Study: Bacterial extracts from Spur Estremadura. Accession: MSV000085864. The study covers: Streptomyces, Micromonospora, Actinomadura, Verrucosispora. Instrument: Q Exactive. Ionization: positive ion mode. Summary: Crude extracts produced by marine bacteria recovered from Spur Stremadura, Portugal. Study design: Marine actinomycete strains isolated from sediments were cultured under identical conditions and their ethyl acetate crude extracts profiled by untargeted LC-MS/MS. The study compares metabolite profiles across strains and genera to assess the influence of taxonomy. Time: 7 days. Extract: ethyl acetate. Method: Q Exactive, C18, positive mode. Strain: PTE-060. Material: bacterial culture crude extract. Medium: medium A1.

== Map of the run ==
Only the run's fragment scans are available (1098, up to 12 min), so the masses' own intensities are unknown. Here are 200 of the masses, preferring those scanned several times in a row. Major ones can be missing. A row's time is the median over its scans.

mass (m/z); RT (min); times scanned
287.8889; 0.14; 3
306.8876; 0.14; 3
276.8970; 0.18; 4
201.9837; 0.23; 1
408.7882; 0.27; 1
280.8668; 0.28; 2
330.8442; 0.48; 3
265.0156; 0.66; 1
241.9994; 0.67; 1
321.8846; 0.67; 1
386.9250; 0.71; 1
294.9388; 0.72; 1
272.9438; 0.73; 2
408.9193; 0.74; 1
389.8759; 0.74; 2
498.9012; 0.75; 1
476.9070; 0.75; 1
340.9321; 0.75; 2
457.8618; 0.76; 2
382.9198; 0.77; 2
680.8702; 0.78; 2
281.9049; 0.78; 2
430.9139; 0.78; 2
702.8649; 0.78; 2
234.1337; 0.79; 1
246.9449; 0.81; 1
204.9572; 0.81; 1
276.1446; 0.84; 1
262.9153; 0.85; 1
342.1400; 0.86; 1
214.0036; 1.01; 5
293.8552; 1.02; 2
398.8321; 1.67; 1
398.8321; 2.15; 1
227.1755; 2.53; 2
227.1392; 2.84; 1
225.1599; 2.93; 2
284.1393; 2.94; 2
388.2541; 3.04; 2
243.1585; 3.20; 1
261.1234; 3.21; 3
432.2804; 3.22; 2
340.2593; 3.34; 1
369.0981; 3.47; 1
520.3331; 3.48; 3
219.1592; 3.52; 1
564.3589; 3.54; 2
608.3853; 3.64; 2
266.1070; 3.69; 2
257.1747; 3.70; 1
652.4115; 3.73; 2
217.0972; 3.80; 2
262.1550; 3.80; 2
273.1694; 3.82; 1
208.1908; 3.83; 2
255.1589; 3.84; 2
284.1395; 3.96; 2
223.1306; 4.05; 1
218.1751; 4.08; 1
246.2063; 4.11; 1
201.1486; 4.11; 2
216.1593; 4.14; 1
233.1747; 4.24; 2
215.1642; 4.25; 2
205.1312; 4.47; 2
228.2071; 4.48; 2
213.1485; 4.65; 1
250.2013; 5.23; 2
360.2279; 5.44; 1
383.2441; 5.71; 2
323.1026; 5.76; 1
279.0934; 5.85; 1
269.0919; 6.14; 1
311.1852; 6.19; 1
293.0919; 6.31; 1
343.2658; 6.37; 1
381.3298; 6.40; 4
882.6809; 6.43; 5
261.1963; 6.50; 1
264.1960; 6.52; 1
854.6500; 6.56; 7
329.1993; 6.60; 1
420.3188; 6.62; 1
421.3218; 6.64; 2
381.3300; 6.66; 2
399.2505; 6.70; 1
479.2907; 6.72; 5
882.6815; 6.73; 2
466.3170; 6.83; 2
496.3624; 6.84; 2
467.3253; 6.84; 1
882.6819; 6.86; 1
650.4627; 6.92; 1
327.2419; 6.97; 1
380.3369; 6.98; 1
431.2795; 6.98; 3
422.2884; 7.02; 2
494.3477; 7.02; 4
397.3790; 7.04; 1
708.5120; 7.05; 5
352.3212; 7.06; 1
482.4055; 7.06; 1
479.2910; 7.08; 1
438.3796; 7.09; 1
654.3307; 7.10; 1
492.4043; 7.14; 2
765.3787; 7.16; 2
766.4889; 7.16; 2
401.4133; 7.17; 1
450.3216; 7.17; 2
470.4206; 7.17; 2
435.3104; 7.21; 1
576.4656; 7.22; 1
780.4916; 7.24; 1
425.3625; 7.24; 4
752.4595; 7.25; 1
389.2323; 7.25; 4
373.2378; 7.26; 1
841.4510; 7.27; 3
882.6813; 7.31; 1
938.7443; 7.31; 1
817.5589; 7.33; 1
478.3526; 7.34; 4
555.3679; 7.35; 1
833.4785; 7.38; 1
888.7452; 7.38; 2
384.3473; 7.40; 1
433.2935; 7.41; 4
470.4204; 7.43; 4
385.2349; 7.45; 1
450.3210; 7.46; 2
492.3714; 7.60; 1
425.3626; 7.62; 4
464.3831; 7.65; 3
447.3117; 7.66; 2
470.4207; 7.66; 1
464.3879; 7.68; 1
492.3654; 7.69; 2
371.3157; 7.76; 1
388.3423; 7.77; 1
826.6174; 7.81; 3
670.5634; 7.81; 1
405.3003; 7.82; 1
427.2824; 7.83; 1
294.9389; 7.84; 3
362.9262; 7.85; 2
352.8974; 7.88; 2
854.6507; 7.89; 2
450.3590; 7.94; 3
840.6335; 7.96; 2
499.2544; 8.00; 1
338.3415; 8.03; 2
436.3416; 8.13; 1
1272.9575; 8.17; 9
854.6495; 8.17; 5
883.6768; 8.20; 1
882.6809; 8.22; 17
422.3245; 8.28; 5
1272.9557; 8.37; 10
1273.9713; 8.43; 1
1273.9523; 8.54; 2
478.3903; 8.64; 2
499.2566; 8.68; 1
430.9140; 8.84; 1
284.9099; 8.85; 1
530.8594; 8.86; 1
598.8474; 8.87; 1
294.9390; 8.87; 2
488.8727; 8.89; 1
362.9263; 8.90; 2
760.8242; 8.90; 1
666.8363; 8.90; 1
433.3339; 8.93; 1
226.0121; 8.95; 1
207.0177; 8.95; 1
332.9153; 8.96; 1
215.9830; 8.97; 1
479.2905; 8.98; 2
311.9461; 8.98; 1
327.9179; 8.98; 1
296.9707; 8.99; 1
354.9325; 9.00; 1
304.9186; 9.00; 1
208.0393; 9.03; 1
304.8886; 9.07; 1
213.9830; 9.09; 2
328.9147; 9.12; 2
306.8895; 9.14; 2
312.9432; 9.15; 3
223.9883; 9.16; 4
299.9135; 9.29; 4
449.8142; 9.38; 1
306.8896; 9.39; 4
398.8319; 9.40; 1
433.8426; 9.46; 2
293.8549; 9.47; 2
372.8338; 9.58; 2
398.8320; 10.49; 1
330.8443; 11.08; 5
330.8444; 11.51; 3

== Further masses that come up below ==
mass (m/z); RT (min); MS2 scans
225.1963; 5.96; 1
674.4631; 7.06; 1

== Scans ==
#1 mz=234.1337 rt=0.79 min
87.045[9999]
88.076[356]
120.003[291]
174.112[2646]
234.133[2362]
[M+H]+ of C10H19NO5; best candidate, uncertain: 2-[2-acetyloxyethyl(2-hydroxyethyl)amino]ethyl acetate, CC(=O)OCCN(CCO)CCOC(C)=O. Estimated probability 0.64. Likely class: Carboxylic acids and derivatives.
Chance of each structure for C10H19NO5 [M+H]+:
  2-[2-acetyloxyethyl(2-hydroxyethyl)amino]ethyl acetate, CC(=O)OCCN(CCO)CCOC(C)=O: 64%
  none of these: 36%
Peaks:
  87.045 C4H7O2+
  174.112 C8H16NO3+ (C2H4O2 lost)
  234.133 precursor

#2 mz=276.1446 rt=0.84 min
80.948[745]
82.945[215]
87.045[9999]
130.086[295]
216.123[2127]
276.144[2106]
Likely 2-[bis(2-acetyloxyethyl)amino]ethyl acetate, CC(=O)OCCN(CCOC(C)=O)CCOC(C)=O (C12H21NO6, [M+H]+). Estimated probability 0.76.
Chance of each structure for C12H21NO6 [M+H]+:
  2-[bis(2-acetyloxyethyl)amino]ethyl acetate, CC(=O)OCCN(CCOC(C)=O)CCOC(C)=O: 76%
  none of these: 24%
Peaks:
  87.045 C4H7O2+ (piece *CCOC(C)=O)
  216.123 C10H18NO4+ (piece *CCN(CCOC(C)=O)CCOC(C)=O)
  276.144 precursor

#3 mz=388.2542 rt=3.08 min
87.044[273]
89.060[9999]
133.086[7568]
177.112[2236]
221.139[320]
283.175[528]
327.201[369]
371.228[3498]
Octaethylene glycol, OCCOCCOCCOCCOCCOCCOCCOCCO; C16H34O9, [M+NH4]+. No standard was run. Estimated probability 0.92.
Chance of each structure for C16H34O9 [M+NH4]+:
  Octaethylene glycol, OCCOCCOCCOCCOCCOCCOCCOCCO: 92%
  none of these: 8%
Peaks:
  89.060 C4H9O2+ (piece *CCOCCO)
  133.086 C6H13O3+ (piece *CCOCCOCCO)
  177.112 C8H17O4+ (piece *CCOCCOCCOCCO)
  283.175 C12H27O7+ (piece *OCCOCCOCCOCCOCCOCCO)
  371.228 C16H35O9+ (NH3 lost)

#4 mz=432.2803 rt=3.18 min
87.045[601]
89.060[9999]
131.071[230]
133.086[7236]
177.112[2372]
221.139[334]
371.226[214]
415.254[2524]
Likely Nonaethylene glycol, OCCOCCOCCOCCOCCOCCOCCOCCOCCO (C18H38O10, [M+NH4]+). Estimated probability 0.88.
Chance of each structure for C18H38O10 [M+NH4]+:
  Nonaethylene glycol, OCCOCCOCCOCCOCCOCCOCCOCCOCCO: 88%
  none of these: 12%
Peaks:
  87.045 C4H7O2+
  89.060 C4H9O2+ (piece *CCOCCO)
  133.086 C6H13O3+ (piece *CCOCCOCCO)
  177.112 C8H17O4+ (piece *CCOCCOCCOCCO)
  415.254 C18H39O10+ (NH3 lost)

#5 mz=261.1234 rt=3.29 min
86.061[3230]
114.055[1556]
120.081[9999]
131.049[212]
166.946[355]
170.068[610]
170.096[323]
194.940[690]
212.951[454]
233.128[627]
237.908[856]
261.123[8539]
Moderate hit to cyclo(Phe-4-Hyp), O=C1NC(Cc2ccccc2)C(=O)N2CC(O)CC12; C14H16N2O3 as [M+H]+. The formula is firmer than the structure. Alternative with the same formula: cyclo(-L-Phe-D-6-Hyp) (O=C1C(Cc2ccccc2)NC(=O)C2(O)CCCN12).
Peaks:
  114.055 C5H8NO2+
  120.081 C8H10N+
  131.049 C9H7O+
  233.128 C13H17N2O2+ (CO lost)
  261.123 precursor

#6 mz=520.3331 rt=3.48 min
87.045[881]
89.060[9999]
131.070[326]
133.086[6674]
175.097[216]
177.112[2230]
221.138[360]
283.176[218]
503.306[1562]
Neutral formula C22H46O12 ([M+NH4]+); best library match undecaethylene glycol, SMILES OCCOCCOCCOCCOCCOCCOCCOCCOCCOCCOCCO.
Peaks:
  87.045 C4H7O2+
  89.060 C4H9O2+ (piece *CCOCCO)
  131.070 C6H11O3+
  133.086 C6H13O3+ (piece *CCOCCOCCO)
  175.097 C8H15O4+
  177.112 C8H17O4+ (piece *CCOCCOCCOCCO)
  221.138 C10H21O5+ (piece *CCOCCOCCOCCOCCO)
  503.306 C22H47O12+ (NH3 lost)

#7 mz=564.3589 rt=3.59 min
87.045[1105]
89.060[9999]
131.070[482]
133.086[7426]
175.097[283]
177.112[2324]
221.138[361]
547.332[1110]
[M+NH4]+ of dodecaethylene glycol (C24H50O13); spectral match. OCCOCCOCCOCCOCCOCCOCCOCCOCCOCCOCCOCCO.
Peaks:
  87.045 C4H7O2+
  89.060 C4H9O2+ (piece *CCOCCO)
  131.070 C6H11O3+
  133.086 C6H13O3+ (piece *CCOCCOCCO)
  175.097 C8H15O4+
  177.112 C8H17O4+ (piece *CCOCCOCCOCCO)
  547.332 C24H51O13+ (NH3 lost)

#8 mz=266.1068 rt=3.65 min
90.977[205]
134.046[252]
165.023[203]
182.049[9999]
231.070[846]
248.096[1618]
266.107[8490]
Likely CSc1nc(NCC=C(C)CO)c2[nH]cnc2n1 (C11H15N5OS, [M+H]+). Estimated probability 0.80.
Chance of each structure for C11H15N5OS [M+H]+:
  CSc1nc(NCC=C(C)CO)c2[nH]cnc2n1: 80%
  none of these: 20%
Peaks:
  182.049 C6H8N5S+ (piece *Nc1nc(SC)nc2nc[nH]c12)
  231.070 C11H11N4S+ (H2O + NH3 lost)
  248.096 C11H14N5S+ (H2O lost)
  266.107 precursor

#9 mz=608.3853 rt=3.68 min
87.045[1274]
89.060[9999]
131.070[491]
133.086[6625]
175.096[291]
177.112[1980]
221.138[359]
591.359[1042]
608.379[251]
C26H54O14, [M+NH4]+: HO-PEG13-OH or an isomer (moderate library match). OCCOCCOCCOCCOCCOCCOCCOCCOCCOCCOCCOCCOCCO.
Peaks:
  87.045 C4H7O2+
  89.060 C4H9O2+
  133.086 C6H13O3+
  177.112 C8H17O4+

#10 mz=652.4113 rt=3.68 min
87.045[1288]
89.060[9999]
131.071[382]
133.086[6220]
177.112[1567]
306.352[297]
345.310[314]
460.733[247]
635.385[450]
Level 3: C28H58O15 | [M+NH4]+ | HO-PEG14-OH or isomer | OCCOCCOCCOCCOCCOCCOCCOCCOCCOCCOCCOCCOCCOCCO.
Peaks:
  87.045 C4H7O2+
  89.060 C4H9O2+
  131.071 C6H11O3+
  133.086 C6H13O3+
  177.112 C8H17O4+
  635.385 C28H59O15+ (NH3 lost)

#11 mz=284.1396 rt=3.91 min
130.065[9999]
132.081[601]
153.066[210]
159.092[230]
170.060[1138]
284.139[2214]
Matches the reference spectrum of cyclo(L-Trp-L-Pro). Formula C16H17N3O2, ion [M+H]+, structure O=C1NC(Cc2c[nH]c3ccccc23)C(=O)N2CCCC12.
Peaks:
  130.065 C9H8N+ indolylmethyl (quinolinium)
  132.081 C9H10N+ (piece *Cc1c[nH]c2ccccc12)
  153.066 C7H9N2O2+ (piece *C1NC(=O)C2CCCN2C1=O)
  159.092 C10H11N2+ tryptophan immonium
  170.060 C11H8NO+
  284.139 precursor

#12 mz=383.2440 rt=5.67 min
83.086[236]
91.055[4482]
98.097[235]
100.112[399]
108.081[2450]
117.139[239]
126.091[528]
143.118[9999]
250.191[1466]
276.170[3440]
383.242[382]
Likely 1-benzyl-3-[6-(benzylcarbamoylamino)hexyl]urea, O=C(NCCCCCCNC(=O)NCc1ccccc1)NCc1ccccc1 (C22H30N4O2, [M+H]+). Estimated probability 0.74.
Chance of each structure for C22H30N4O2 [M+H]+:
  1-benzyl-3-[6-(benzylcarbamoylamino)hexyl]urea, O=C(NCCCCCCNC(=O)NCc1ccccc1)NCc1ccccc1: 74%
  none of these: 26%
Peaks:
  91.055 C7H7+ benzyl/tropylium
  108.081 C7H10N+ (piece *NCc1ccccc1)
  126.091 C7H12NO+
  143.118 C7H15N2O+
  250.191 C14H24N3O+ (piece *NCCCCCCNC(=O)NCc1ccccc1)
  276.170 C15H22N3O2+ (piece *C(=O)NCCCCCCNC(=O)NCc1ccccc1)
  383.242 precursor

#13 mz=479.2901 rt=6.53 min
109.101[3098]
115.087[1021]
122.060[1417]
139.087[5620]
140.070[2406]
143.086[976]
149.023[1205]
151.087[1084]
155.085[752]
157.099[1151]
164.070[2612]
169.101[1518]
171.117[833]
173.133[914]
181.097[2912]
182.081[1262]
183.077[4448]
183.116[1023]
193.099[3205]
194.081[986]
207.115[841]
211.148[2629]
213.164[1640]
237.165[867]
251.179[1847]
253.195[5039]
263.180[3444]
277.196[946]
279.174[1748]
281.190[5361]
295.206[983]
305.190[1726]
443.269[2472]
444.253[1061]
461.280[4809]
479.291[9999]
Formula C29H38N2O4, ion [M+H]+. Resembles Ikarugamycin (CCC1C(C)CC2C1C=CC1C3CC=CC(=O)NCCCc4[nH]c(O)c(c4O)C(=O)C=CC3CC12) but not peak for peak; possibly an isomer.
Peaks:
  109.101 C8H13+
  122.060 C7H8NO+
  139.087 C7H11N2O+
  140.070 C7H10NO2+
  143.086 C11H11+
  155.085 C12H11+
  164.070 C9H10NO2+
  169.101 C13H13+
  171.117 C13H15+
  173.133 C13H17+
  181.097 C9H13N2O2+
  182.081 C9H12NO3+
  183.077 C8H11N2O3+
  183.116 C14H15+
  193.099 C10H13N2O2+
  194.081 C10H12NO3+
  211.148 C16H19+
  213.164 C16H21+
  237.165 C18H21+
  253.195 C19H25+
  263.180 C20H23+
  279.174 C20H23O+
  281.190 C20H25O+
  295.206 C21H27O+
  305.190 C22H25O+
  461.280 C29H37N2O3+ (H2O lost)
  479.291 precursor

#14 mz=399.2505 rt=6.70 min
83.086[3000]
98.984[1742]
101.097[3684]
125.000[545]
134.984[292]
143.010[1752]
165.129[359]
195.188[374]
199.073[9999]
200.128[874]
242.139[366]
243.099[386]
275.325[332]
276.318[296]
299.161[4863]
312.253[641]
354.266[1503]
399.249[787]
C18H39O7P, [M+H]+: Tri(butoxyethyl)phosphate or an isomer (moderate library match). C(CCC)OCCOP(=O)(OCCOCCCC)OCCOCCCC.
Peaks:
  83.086 C6H11+
  98.984 H4O4P+
  101.097 C6H13O+
  125.000 C2H6O4P+
  143.010 C2H8O5P+
  199.073 C6H16O5P+
  243.099 C8H20O6P+
  299.161 C12H28O6P+
  399.249 precursor

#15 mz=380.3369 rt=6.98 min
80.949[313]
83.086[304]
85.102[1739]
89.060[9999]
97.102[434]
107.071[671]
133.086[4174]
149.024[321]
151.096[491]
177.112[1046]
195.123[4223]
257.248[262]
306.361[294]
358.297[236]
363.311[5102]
[M+NH4]+ of C20H42O5; probably 3,6,9,12-Tetraoxatetracosan-1-ol, CCCCCCCCCCCCOCCOCCOCCOCCO or a near isomer. Estimated probability 0.73.
Peaks:
  85.102 C6H13+
  97.102 C7H13+
  107.071 C4H11O3+
  151.096 C6H15O4+
  195.123 C8H19O5+
  363.311 C20H43O5+ (NH3 lost)

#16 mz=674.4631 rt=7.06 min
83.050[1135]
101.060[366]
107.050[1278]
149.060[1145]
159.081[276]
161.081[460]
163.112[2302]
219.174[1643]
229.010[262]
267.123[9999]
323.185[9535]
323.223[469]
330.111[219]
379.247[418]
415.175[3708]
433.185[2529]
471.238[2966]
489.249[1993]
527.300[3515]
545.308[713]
Likely CC(C)(C)c1cc(CCC(=O)OCC(CO)(CO)COC(=O)CCc2cc(C(C)(C)C)c(O)c(C(C)(C)C)c2)cc(C(C)(C)C)c1O (C39H60O8, [M+NH4]+). Estimated probability 0.77.
Chance of each structure for C39H60O8 [M+NH4]+:
  CC(C)(C)c1cc(CCC(=O)OCC(CO)(CO)COC(=O)CCc2cc(C(C)(C)C)c(O)c(C(C)(C)C)c2)cc(C(C)(C)C)c1O: 77%
  none of these: 23%
Peaks:
  83.050 C5H7O+
  107.050 C7H7O+ hydroxybenzyl
  149.060 C9H9O2+
  161.081 C7H13O4+
  163.112 C11H15O+
  219.174 C15H23O+ (piece *Cc1cc(C(C)(C)C)c(O)c(C(C)(C)C)c1)
  267.123 C14H19O5+
  323.185 C18H27O5+
  323.223 C19H31O4+
  379.247 C22H35O5+
  433.185 C23H29O8+
  489.249 C27H37O8+

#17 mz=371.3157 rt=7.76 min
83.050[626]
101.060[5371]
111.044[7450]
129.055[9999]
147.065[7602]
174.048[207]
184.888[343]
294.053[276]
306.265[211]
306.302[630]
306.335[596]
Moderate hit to Di(2-ethylhexyl) adipate, CCCCC(CC)COC(=O)CCCCC(=O)OCC(CC)CCCC; C22H42O4 as [M+H]+. The formula is firmer than the structure.
Peaks:
  83.050 C5H7O+
  101.060 C5H9O2+
  111.044 C6H7O2+
  129.055 C6H9O3+
  147.065 C6H11O4+

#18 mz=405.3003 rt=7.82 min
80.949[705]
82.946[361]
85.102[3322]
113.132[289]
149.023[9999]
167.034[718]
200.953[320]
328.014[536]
[M+H]+ of C25H40O4; a weak lead is 2-O-(6-methylheptyl) 1-O-nonyl benzene-1,2-dicarboxylate, CCCCCCCCCOC(=O)c1ccccc1C(=O)OCCCCCC(C)C or something close to it. Estimated probability 0.52.
Peaks:
  85.102 C6H13+
  149.023 C8H5O3+
  167.034 C8H7O4+

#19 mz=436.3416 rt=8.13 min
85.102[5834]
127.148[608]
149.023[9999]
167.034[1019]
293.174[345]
[M+NH4]+ of C26H42O4; probably Diisononyl phthalate, CC(C)CCCCCCOC(=O)c1ccccc1C(=O)OCCCCCCC(C)C or a near isomer. Estimated probability 0.75. Likely class: Benzene and substituted derivatives.
Peaks:
  85.102 C6H13+
  127.148 C9H19+
  149.023 C8H5O3+
  167.034 C8H7O4+

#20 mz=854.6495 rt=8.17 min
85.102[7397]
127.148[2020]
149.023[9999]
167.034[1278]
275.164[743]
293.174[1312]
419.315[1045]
Appears at about the same time as scan 19, and the two masses fit one molecule, C26H42O4, as [M+NH4]+ there and [2M+NH4]+ here. [2M+NH4]+ of C26H42O4; a weak lead is Diisononyl phthalate, CC(C)CCCCCCOC(=O)c1ccccc1C(=O)OCCCCCCC(C)C or something close to it. Another ion of the same compound would help confirm this. Estimated probability 0.68.
Peaks:
  85.102 C6H13+
  127.148 C9H19+
  149.023 C8H5O3+
  167.034 C8H7O4+
  275.164 C17H23O3+
  293.174 C17H25O4+
  419.315 C26H43O4+

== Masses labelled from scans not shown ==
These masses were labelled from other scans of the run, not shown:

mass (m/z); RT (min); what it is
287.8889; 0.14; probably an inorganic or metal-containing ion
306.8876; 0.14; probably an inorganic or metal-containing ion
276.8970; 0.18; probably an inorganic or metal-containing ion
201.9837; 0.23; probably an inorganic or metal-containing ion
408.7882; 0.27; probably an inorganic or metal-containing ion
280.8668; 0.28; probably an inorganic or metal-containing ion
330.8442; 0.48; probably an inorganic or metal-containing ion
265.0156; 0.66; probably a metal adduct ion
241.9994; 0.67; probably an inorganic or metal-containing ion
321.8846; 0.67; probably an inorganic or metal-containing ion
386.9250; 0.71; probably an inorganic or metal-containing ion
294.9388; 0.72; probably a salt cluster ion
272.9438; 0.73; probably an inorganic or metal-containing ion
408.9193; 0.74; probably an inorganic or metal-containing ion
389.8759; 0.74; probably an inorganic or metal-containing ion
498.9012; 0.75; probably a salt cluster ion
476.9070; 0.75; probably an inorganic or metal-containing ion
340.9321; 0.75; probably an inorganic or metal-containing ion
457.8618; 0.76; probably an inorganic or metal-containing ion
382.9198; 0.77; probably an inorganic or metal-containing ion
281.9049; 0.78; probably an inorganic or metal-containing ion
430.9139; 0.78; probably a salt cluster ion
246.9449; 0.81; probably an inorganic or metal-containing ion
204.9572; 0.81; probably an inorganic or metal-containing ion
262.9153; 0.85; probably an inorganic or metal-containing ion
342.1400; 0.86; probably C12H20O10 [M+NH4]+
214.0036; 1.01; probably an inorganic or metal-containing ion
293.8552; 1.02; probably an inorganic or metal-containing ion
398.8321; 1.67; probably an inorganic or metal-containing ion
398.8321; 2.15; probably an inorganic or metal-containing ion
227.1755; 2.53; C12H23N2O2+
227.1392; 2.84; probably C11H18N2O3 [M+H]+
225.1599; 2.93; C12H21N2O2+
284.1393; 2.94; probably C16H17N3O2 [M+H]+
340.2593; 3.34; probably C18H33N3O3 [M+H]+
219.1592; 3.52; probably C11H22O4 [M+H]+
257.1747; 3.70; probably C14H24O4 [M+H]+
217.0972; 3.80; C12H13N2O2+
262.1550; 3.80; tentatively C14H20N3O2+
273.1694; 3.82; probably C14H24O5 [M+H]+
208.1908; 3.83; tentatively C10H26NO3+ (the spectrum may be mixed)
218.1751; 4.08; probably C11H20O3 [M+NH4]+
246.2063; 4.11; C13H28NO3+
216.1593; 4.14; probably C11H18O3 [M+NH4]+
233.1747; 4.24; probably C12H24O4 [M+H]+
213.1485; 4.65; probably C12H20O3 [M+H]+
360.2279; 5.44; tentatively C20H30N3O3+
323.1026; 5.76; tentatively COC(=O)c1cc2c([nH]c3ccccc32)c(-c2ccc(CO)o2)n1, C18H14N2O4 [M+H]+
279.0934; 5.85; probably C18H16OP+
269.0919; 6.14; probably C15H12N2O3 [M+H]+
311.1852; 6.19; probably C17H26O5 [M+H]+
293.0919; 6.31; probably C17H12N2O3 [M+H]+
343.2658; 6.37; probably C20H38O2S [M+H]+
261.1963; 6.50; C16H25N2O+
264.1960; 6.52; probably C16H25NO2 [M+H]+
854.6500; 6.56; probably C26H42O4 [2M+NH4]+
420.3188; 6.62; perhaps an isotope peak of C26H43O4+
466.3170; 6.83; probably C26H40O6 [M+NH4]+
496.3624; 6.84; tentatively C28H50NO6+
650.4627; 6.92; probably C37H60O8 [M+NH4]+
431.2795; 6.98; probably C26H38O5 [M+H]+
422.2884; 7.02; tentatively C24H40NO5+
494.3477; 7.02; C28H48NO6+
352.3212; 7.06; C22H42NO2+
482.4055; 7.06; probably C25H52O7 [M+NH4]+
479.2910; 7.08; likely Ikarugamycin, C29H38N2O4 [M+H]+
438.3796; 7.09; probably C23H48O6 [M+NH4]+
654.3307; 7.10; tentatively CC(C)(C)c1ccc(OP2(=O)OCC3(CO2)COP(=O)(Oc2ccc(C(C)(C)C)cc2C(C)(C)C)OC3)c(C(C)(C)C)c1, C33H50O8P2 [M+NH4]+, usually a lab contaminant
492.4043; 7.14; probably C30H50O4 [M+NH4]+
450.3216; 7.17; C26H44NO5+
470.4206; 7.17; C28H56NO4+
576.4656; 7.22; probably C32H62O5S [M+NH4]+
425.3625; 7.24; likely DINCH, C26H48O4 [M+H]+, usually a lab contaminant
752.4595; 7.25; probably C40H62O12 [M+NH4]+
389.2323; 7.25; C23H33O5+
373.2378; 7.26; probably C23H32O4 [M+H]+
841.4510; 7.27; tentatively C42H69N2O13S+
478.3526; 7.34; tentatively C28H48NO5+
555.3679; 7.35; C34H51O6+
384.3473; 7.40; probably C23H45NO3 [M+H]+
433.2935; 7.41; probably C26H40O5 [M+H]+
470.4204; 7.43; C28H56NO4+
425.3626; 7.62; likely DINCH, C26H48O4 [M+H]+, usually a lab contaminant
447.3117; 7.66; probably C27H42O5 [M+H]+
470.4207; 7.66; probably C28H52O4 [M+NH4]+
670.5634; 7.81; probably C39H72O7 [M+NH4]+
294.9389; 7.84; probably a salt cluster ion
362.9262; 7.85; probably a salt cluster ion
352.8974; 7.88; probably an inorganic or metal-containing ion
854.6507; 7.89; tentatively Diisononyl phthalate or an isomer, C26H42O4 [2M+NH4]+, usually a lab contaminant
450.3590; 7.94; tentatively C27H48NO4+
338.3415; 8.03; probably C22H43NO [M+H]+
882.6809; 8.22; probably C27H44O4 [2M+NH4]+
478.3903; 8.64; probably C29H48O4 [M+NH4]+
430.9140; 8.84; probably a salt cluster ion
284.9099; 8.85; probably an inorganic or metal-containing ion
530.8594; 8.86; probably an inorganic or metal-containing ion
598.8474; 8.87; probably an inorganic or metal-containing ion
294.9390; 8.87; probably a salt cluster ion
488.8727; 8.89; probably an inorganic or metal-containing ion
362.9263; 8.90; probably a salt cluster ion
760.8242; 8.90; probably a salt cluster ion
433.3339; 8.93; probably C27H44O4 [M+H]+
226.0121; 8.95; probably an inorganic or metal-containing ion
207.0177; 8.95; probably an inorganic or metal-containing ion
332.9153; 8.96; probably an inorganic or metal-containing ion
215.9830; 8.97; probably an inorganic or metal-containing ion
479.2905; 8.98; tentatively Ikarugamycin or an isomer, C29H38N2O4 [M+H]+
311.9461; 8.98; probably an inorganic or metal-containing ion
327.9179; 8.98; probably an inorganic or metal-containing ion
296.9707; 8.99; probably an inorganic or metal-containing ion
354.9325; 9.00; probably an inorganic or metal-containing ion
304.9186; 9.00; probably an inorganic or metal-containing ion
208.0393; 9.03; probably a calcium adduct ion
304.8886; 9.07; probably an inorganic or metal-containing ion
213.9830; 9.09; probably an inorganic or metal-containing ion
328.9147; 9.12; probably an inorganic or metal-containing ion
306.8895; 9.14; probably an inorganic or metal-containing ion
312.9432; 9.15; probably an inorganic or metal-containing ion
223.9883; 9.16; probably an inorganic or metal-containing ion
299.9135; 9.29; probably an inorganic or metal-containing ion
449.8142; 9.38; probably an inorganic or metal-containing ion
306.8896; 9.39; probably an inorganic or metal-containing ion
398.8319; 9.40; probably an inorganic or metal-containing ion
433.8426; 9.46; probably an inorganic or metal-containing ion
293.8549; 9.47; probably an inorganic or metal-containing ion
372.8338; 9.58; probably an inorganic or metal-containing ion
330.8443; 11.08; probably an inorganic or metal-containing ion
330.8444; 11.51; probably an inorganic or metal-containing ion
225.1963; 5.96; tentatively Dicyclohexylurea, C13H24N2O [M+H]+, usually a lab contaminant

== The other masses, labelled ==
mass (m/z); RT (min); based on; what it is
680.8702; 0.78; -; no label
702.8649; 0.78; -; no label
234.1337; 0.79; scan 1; tentatively 2-[2-acetyloxyethyl(2-hydroxyethyl)amino]ethyl acetate, C10H19NO5 [M+H]+
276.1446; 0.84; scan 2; likely 2-[bis(2-acetyloxyethyl)amino]ethyl acetate, C12H21NO6 [M+H]+, usually a lab contaminant
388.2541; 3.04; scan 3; Octaethylene glycol, C16H34O9 [M+NH4]+, usually a lab contaminant
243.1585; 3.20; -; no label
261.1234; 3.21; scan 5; tentatively cyclo(Phe-4-Hyp) or an isomer, C14H16N2O3 [M+H]+
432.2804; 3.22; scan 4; likely Nonaethylene glycol, C18H38O10 [M+NH4]+, usually a lab contaminant
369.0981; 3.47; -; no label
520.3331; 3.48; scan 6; putatively undecaethylene glycol, C22H46O12 [M+NH4]+, usually a lab contaminant
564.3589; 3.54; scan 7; putatively dodecaethylene glycol, C24H50O13 [M+NH4]+, usually a lab contaminant
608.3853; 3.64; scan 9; tentatively HO-PEG13-OH or an isomer, C26H54O14 [M+NH4]+, usually a lab contaminant
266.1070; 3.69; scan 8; likely CSc1nc(NCC=C(C)CO)c2[nH]cnc2n1, C11H15N5OS [M+H]+
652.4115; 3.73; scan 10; tentatively HO-PEG14-OH or an isomer, C28H58O15 [M+NH4]+, usually a lab contaminant
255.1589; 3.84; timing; probably [M+H-H2O]+ of the molecule that gives 273.1694 (C14H24O5)
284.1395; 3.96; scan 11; putatively cyclo(L-Trp-L-Pro), C16H17N3O2 [M+H]+
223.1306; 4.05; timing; probably [M+Na]+ of the molecule that gives 218.1751 (C11H20O3)
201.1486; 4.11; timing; probably [M+H]+ of the molecule that gives 218.1751 (C11H20O3)
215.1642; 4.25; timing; probably [M+H-H2O]+ of the molecule that gives 233.1747 (C12H24O4)
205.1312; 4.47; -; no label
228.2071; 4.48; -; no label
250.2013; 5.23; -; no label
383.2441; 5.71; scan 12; likely 1-benzyl-3-[6-(benzylcarbamoylamino)hexyl]urea, C22H30N4O2 [M+H]+, usually a lab contaminant
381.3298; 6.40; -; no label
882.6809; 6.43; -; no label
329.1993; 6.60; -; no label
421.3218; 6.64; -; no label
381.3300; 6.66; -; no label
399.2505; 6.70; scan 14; tentatively Tri(butoxyethyl)phosphate or an isomer, C18H39O7P [M+H]+, usually a lab contaminant
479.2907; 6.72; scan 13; tentatively Ikarugamycin or an isomer, C29H38N2O4 [M+H]+
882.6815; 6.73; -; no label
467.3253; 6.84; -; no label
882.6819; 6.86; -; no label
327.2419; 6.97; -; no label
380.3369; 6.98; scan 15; likely 3,6,9,12-Tetraoxatetracosan-1-ol or an isomer, C20H42O5 [M+NH4]+, usually a lab contaminant
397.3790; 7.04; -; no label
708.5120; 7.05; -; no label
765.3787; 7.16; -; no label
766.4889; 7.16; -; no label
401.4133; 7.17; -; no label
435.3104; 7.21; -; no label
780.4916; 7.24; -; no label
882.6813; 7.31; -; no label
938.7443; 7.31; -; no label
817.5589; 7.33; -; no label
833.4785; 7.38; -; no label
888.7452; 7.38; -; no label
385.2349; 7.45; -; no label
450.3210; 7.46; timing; probably [M+NH4]+ of the molecule that gives 433.2935 (C26H40O5)
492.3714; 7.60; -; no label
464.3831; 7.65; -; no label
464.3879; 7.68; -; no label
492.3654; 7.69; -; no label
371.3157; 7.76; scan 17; tentatively Di(2-ethylhexyl) adipate or an isomer, C22H42O4 [M+H]+, usually a lab contaminant
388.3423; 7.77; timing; probably [M+NH4]+ of the molecule that gives 371.3157 (tentatively Di(2-ethylhexyl) adipate or an isomer), usually a lab contaminant
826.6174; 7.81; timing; probably [2M+NH4]+ of the molecule that gives 405.3003 (C25H40O4), usually a lab contaminant
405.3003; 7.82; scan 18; tentatively 2-O-(6-methylheptyl) 1-O-nonyl benzene-1,2-dicarboxylate or an isomer, C25H40O4 [M+H]+, usually a lab contaminant
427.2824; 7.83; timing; probably [M+Na]+ of the molecule that gives 405.3003 (C25H40O4), usually a lab contaminant
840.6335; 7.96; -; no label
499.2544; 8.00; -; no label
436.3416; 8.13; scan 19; likely Diisononyl phthalate or an isomer, C26H42O4 [M+NH4]+, usually a lab contaminant
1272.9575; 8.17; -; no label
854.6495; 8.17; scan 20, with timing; probably [2M+NH4]+ of the molecule that gives 436.3416 (likely Diisononyl phthalate or an isomer), usually a lab contaminant
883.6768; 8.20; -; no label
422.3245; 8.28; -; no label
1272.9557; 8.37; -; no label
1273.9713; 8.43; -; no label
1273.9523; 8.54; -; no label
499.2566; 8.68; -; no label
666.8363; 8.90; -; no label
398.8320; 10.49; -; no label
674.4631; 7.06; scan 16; likely CC(C)(C)c1cc(CCC(=O)OCC(CO)(CO)COC(=O)CCc2cc(C(C)(C)C)c(O)c(C(C)(C)C)c2)cc(C(C)(C)C)c1O, C39H60O8 [M+NH4]+, usually a lab contaminant

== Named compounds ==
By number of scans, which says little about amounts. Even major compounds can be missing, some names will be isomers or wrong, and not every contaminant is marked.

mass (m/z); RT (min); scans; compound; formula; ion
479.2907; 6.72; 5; tentatively Ikarugamycin or an isomer; C29H38N2O4; [M+H]+
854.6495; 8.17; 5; likely Diisononyl phthalate or an isomer, usually a lab contaminant; C26H42O4; probably [2M+NH4]+
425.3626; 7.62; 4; likely DINCH, usually a lab contaminant; C26H48O4; [M+H]+
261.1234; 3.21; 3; tentatively cyclo(Phe-4-Hyp) or an isomer; C14H16N2O3; [M+H]+
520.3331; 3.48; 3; putatively undecaethylene glycol, usually a lab contaminant; C22H46O12; [M+NH4]+
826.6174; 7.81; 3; tentatively 2-O-(6-methylheptyl) 1-O-nonyl benzene-1,2-dicarboxylate or an isomer, usually a lab contaminant; C25H40O4; probably [2M+NH4]+
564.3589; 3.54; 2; putatively dodecaethylene glycol, usually a lab contaminant; C24H50O13; [M+NH4]+
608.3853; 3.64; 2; tentatively HO-PEG13-OH or an isomer, usually a lab contaminant; C26H54O14; [M+NH4]+
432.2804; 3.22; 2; likely Nonaethylene glycol, usually a lab contaminant; C18H38O10; [M+NH4]+
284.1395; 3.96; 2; putatively cyclo(L-Trp-L-Pro); C16H17N3O2; [M+H]+
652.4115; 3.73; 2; tentatively HO-PEG14-OH or an isomer, usually a lab contaminant; C28H58O15; [M+NH4]+
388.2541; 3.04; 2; Octaethylene glycol, usually a lab contaminant; C16H34O9; [M+NH4]+
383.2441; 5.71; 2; likely 1-benzyl-3-[6-(benzylcarbamoylamino)hexyl]urea, usually a lab contaminant; C22H30N4O2; [M+H]+
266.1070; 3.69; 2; likely CSc1nc(NCC=C(C)CO)c2[nH]cnc2n1; C11H15N5OS; [M+H]+
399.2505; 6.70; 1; tentatively Tri(butoxyethyl)phosphate or an isomer, usually a lab contaminant; C18H39O7P; [M+H]+
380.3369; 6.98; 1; likely 3,6,9,12-Tetraoxatetracosan-1-ol or an isomer, usually a lab contaminant; C20H42O5; [M+NH4]+
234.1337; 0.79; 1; tentatively 2-[2-acetyloxyethyl(2-hydroxyethyl)amino]ethyl acetate; C10H19NO5; [M+H]+
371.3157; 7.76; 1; tentatively Di(2-ethylhexyl) adipate or an isomer, usually a lab contaminant; C22H42O4; [M+H]+
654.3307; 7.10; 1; tentatively CC(C)(C)c1ccc(OP2(=O)OCC3(CO2)COP(=O)(Oc2ccc(C(C)(C)C)cc2C(C)(C)C)OC3)c(C(C)(C)C)c1, usually a lab contaminant; C33H50O8P2; [M+NH4]+
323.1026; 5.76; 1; tentatively COC(=O)c1cc2c([nH]c3ccccc32)c(-c2ccc(CO)o2)n1; C18H14N2O4; [M+H]+
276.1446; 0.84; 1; likely 2-[bis(2-acetyloxyethyl)amino]ethyl acetate, usually a lab contaminant; C12H21NO6; [M+H]+
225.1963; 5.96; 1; tentatively Dicyclohexylurea, usually a lab contaminant; C13H24N2O; [M+H]+
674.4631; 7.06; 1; likely CC(C)(C)c1cc(CCC(=O)OCC(CO)(CO)COC(=O)CCc2cc(C(C)(C)C)c(O)c(C(C)(C)C)c2)cc(C(C)(C)C)c1O, usually a lab contaminant; C39H60O8; [M+NH4]+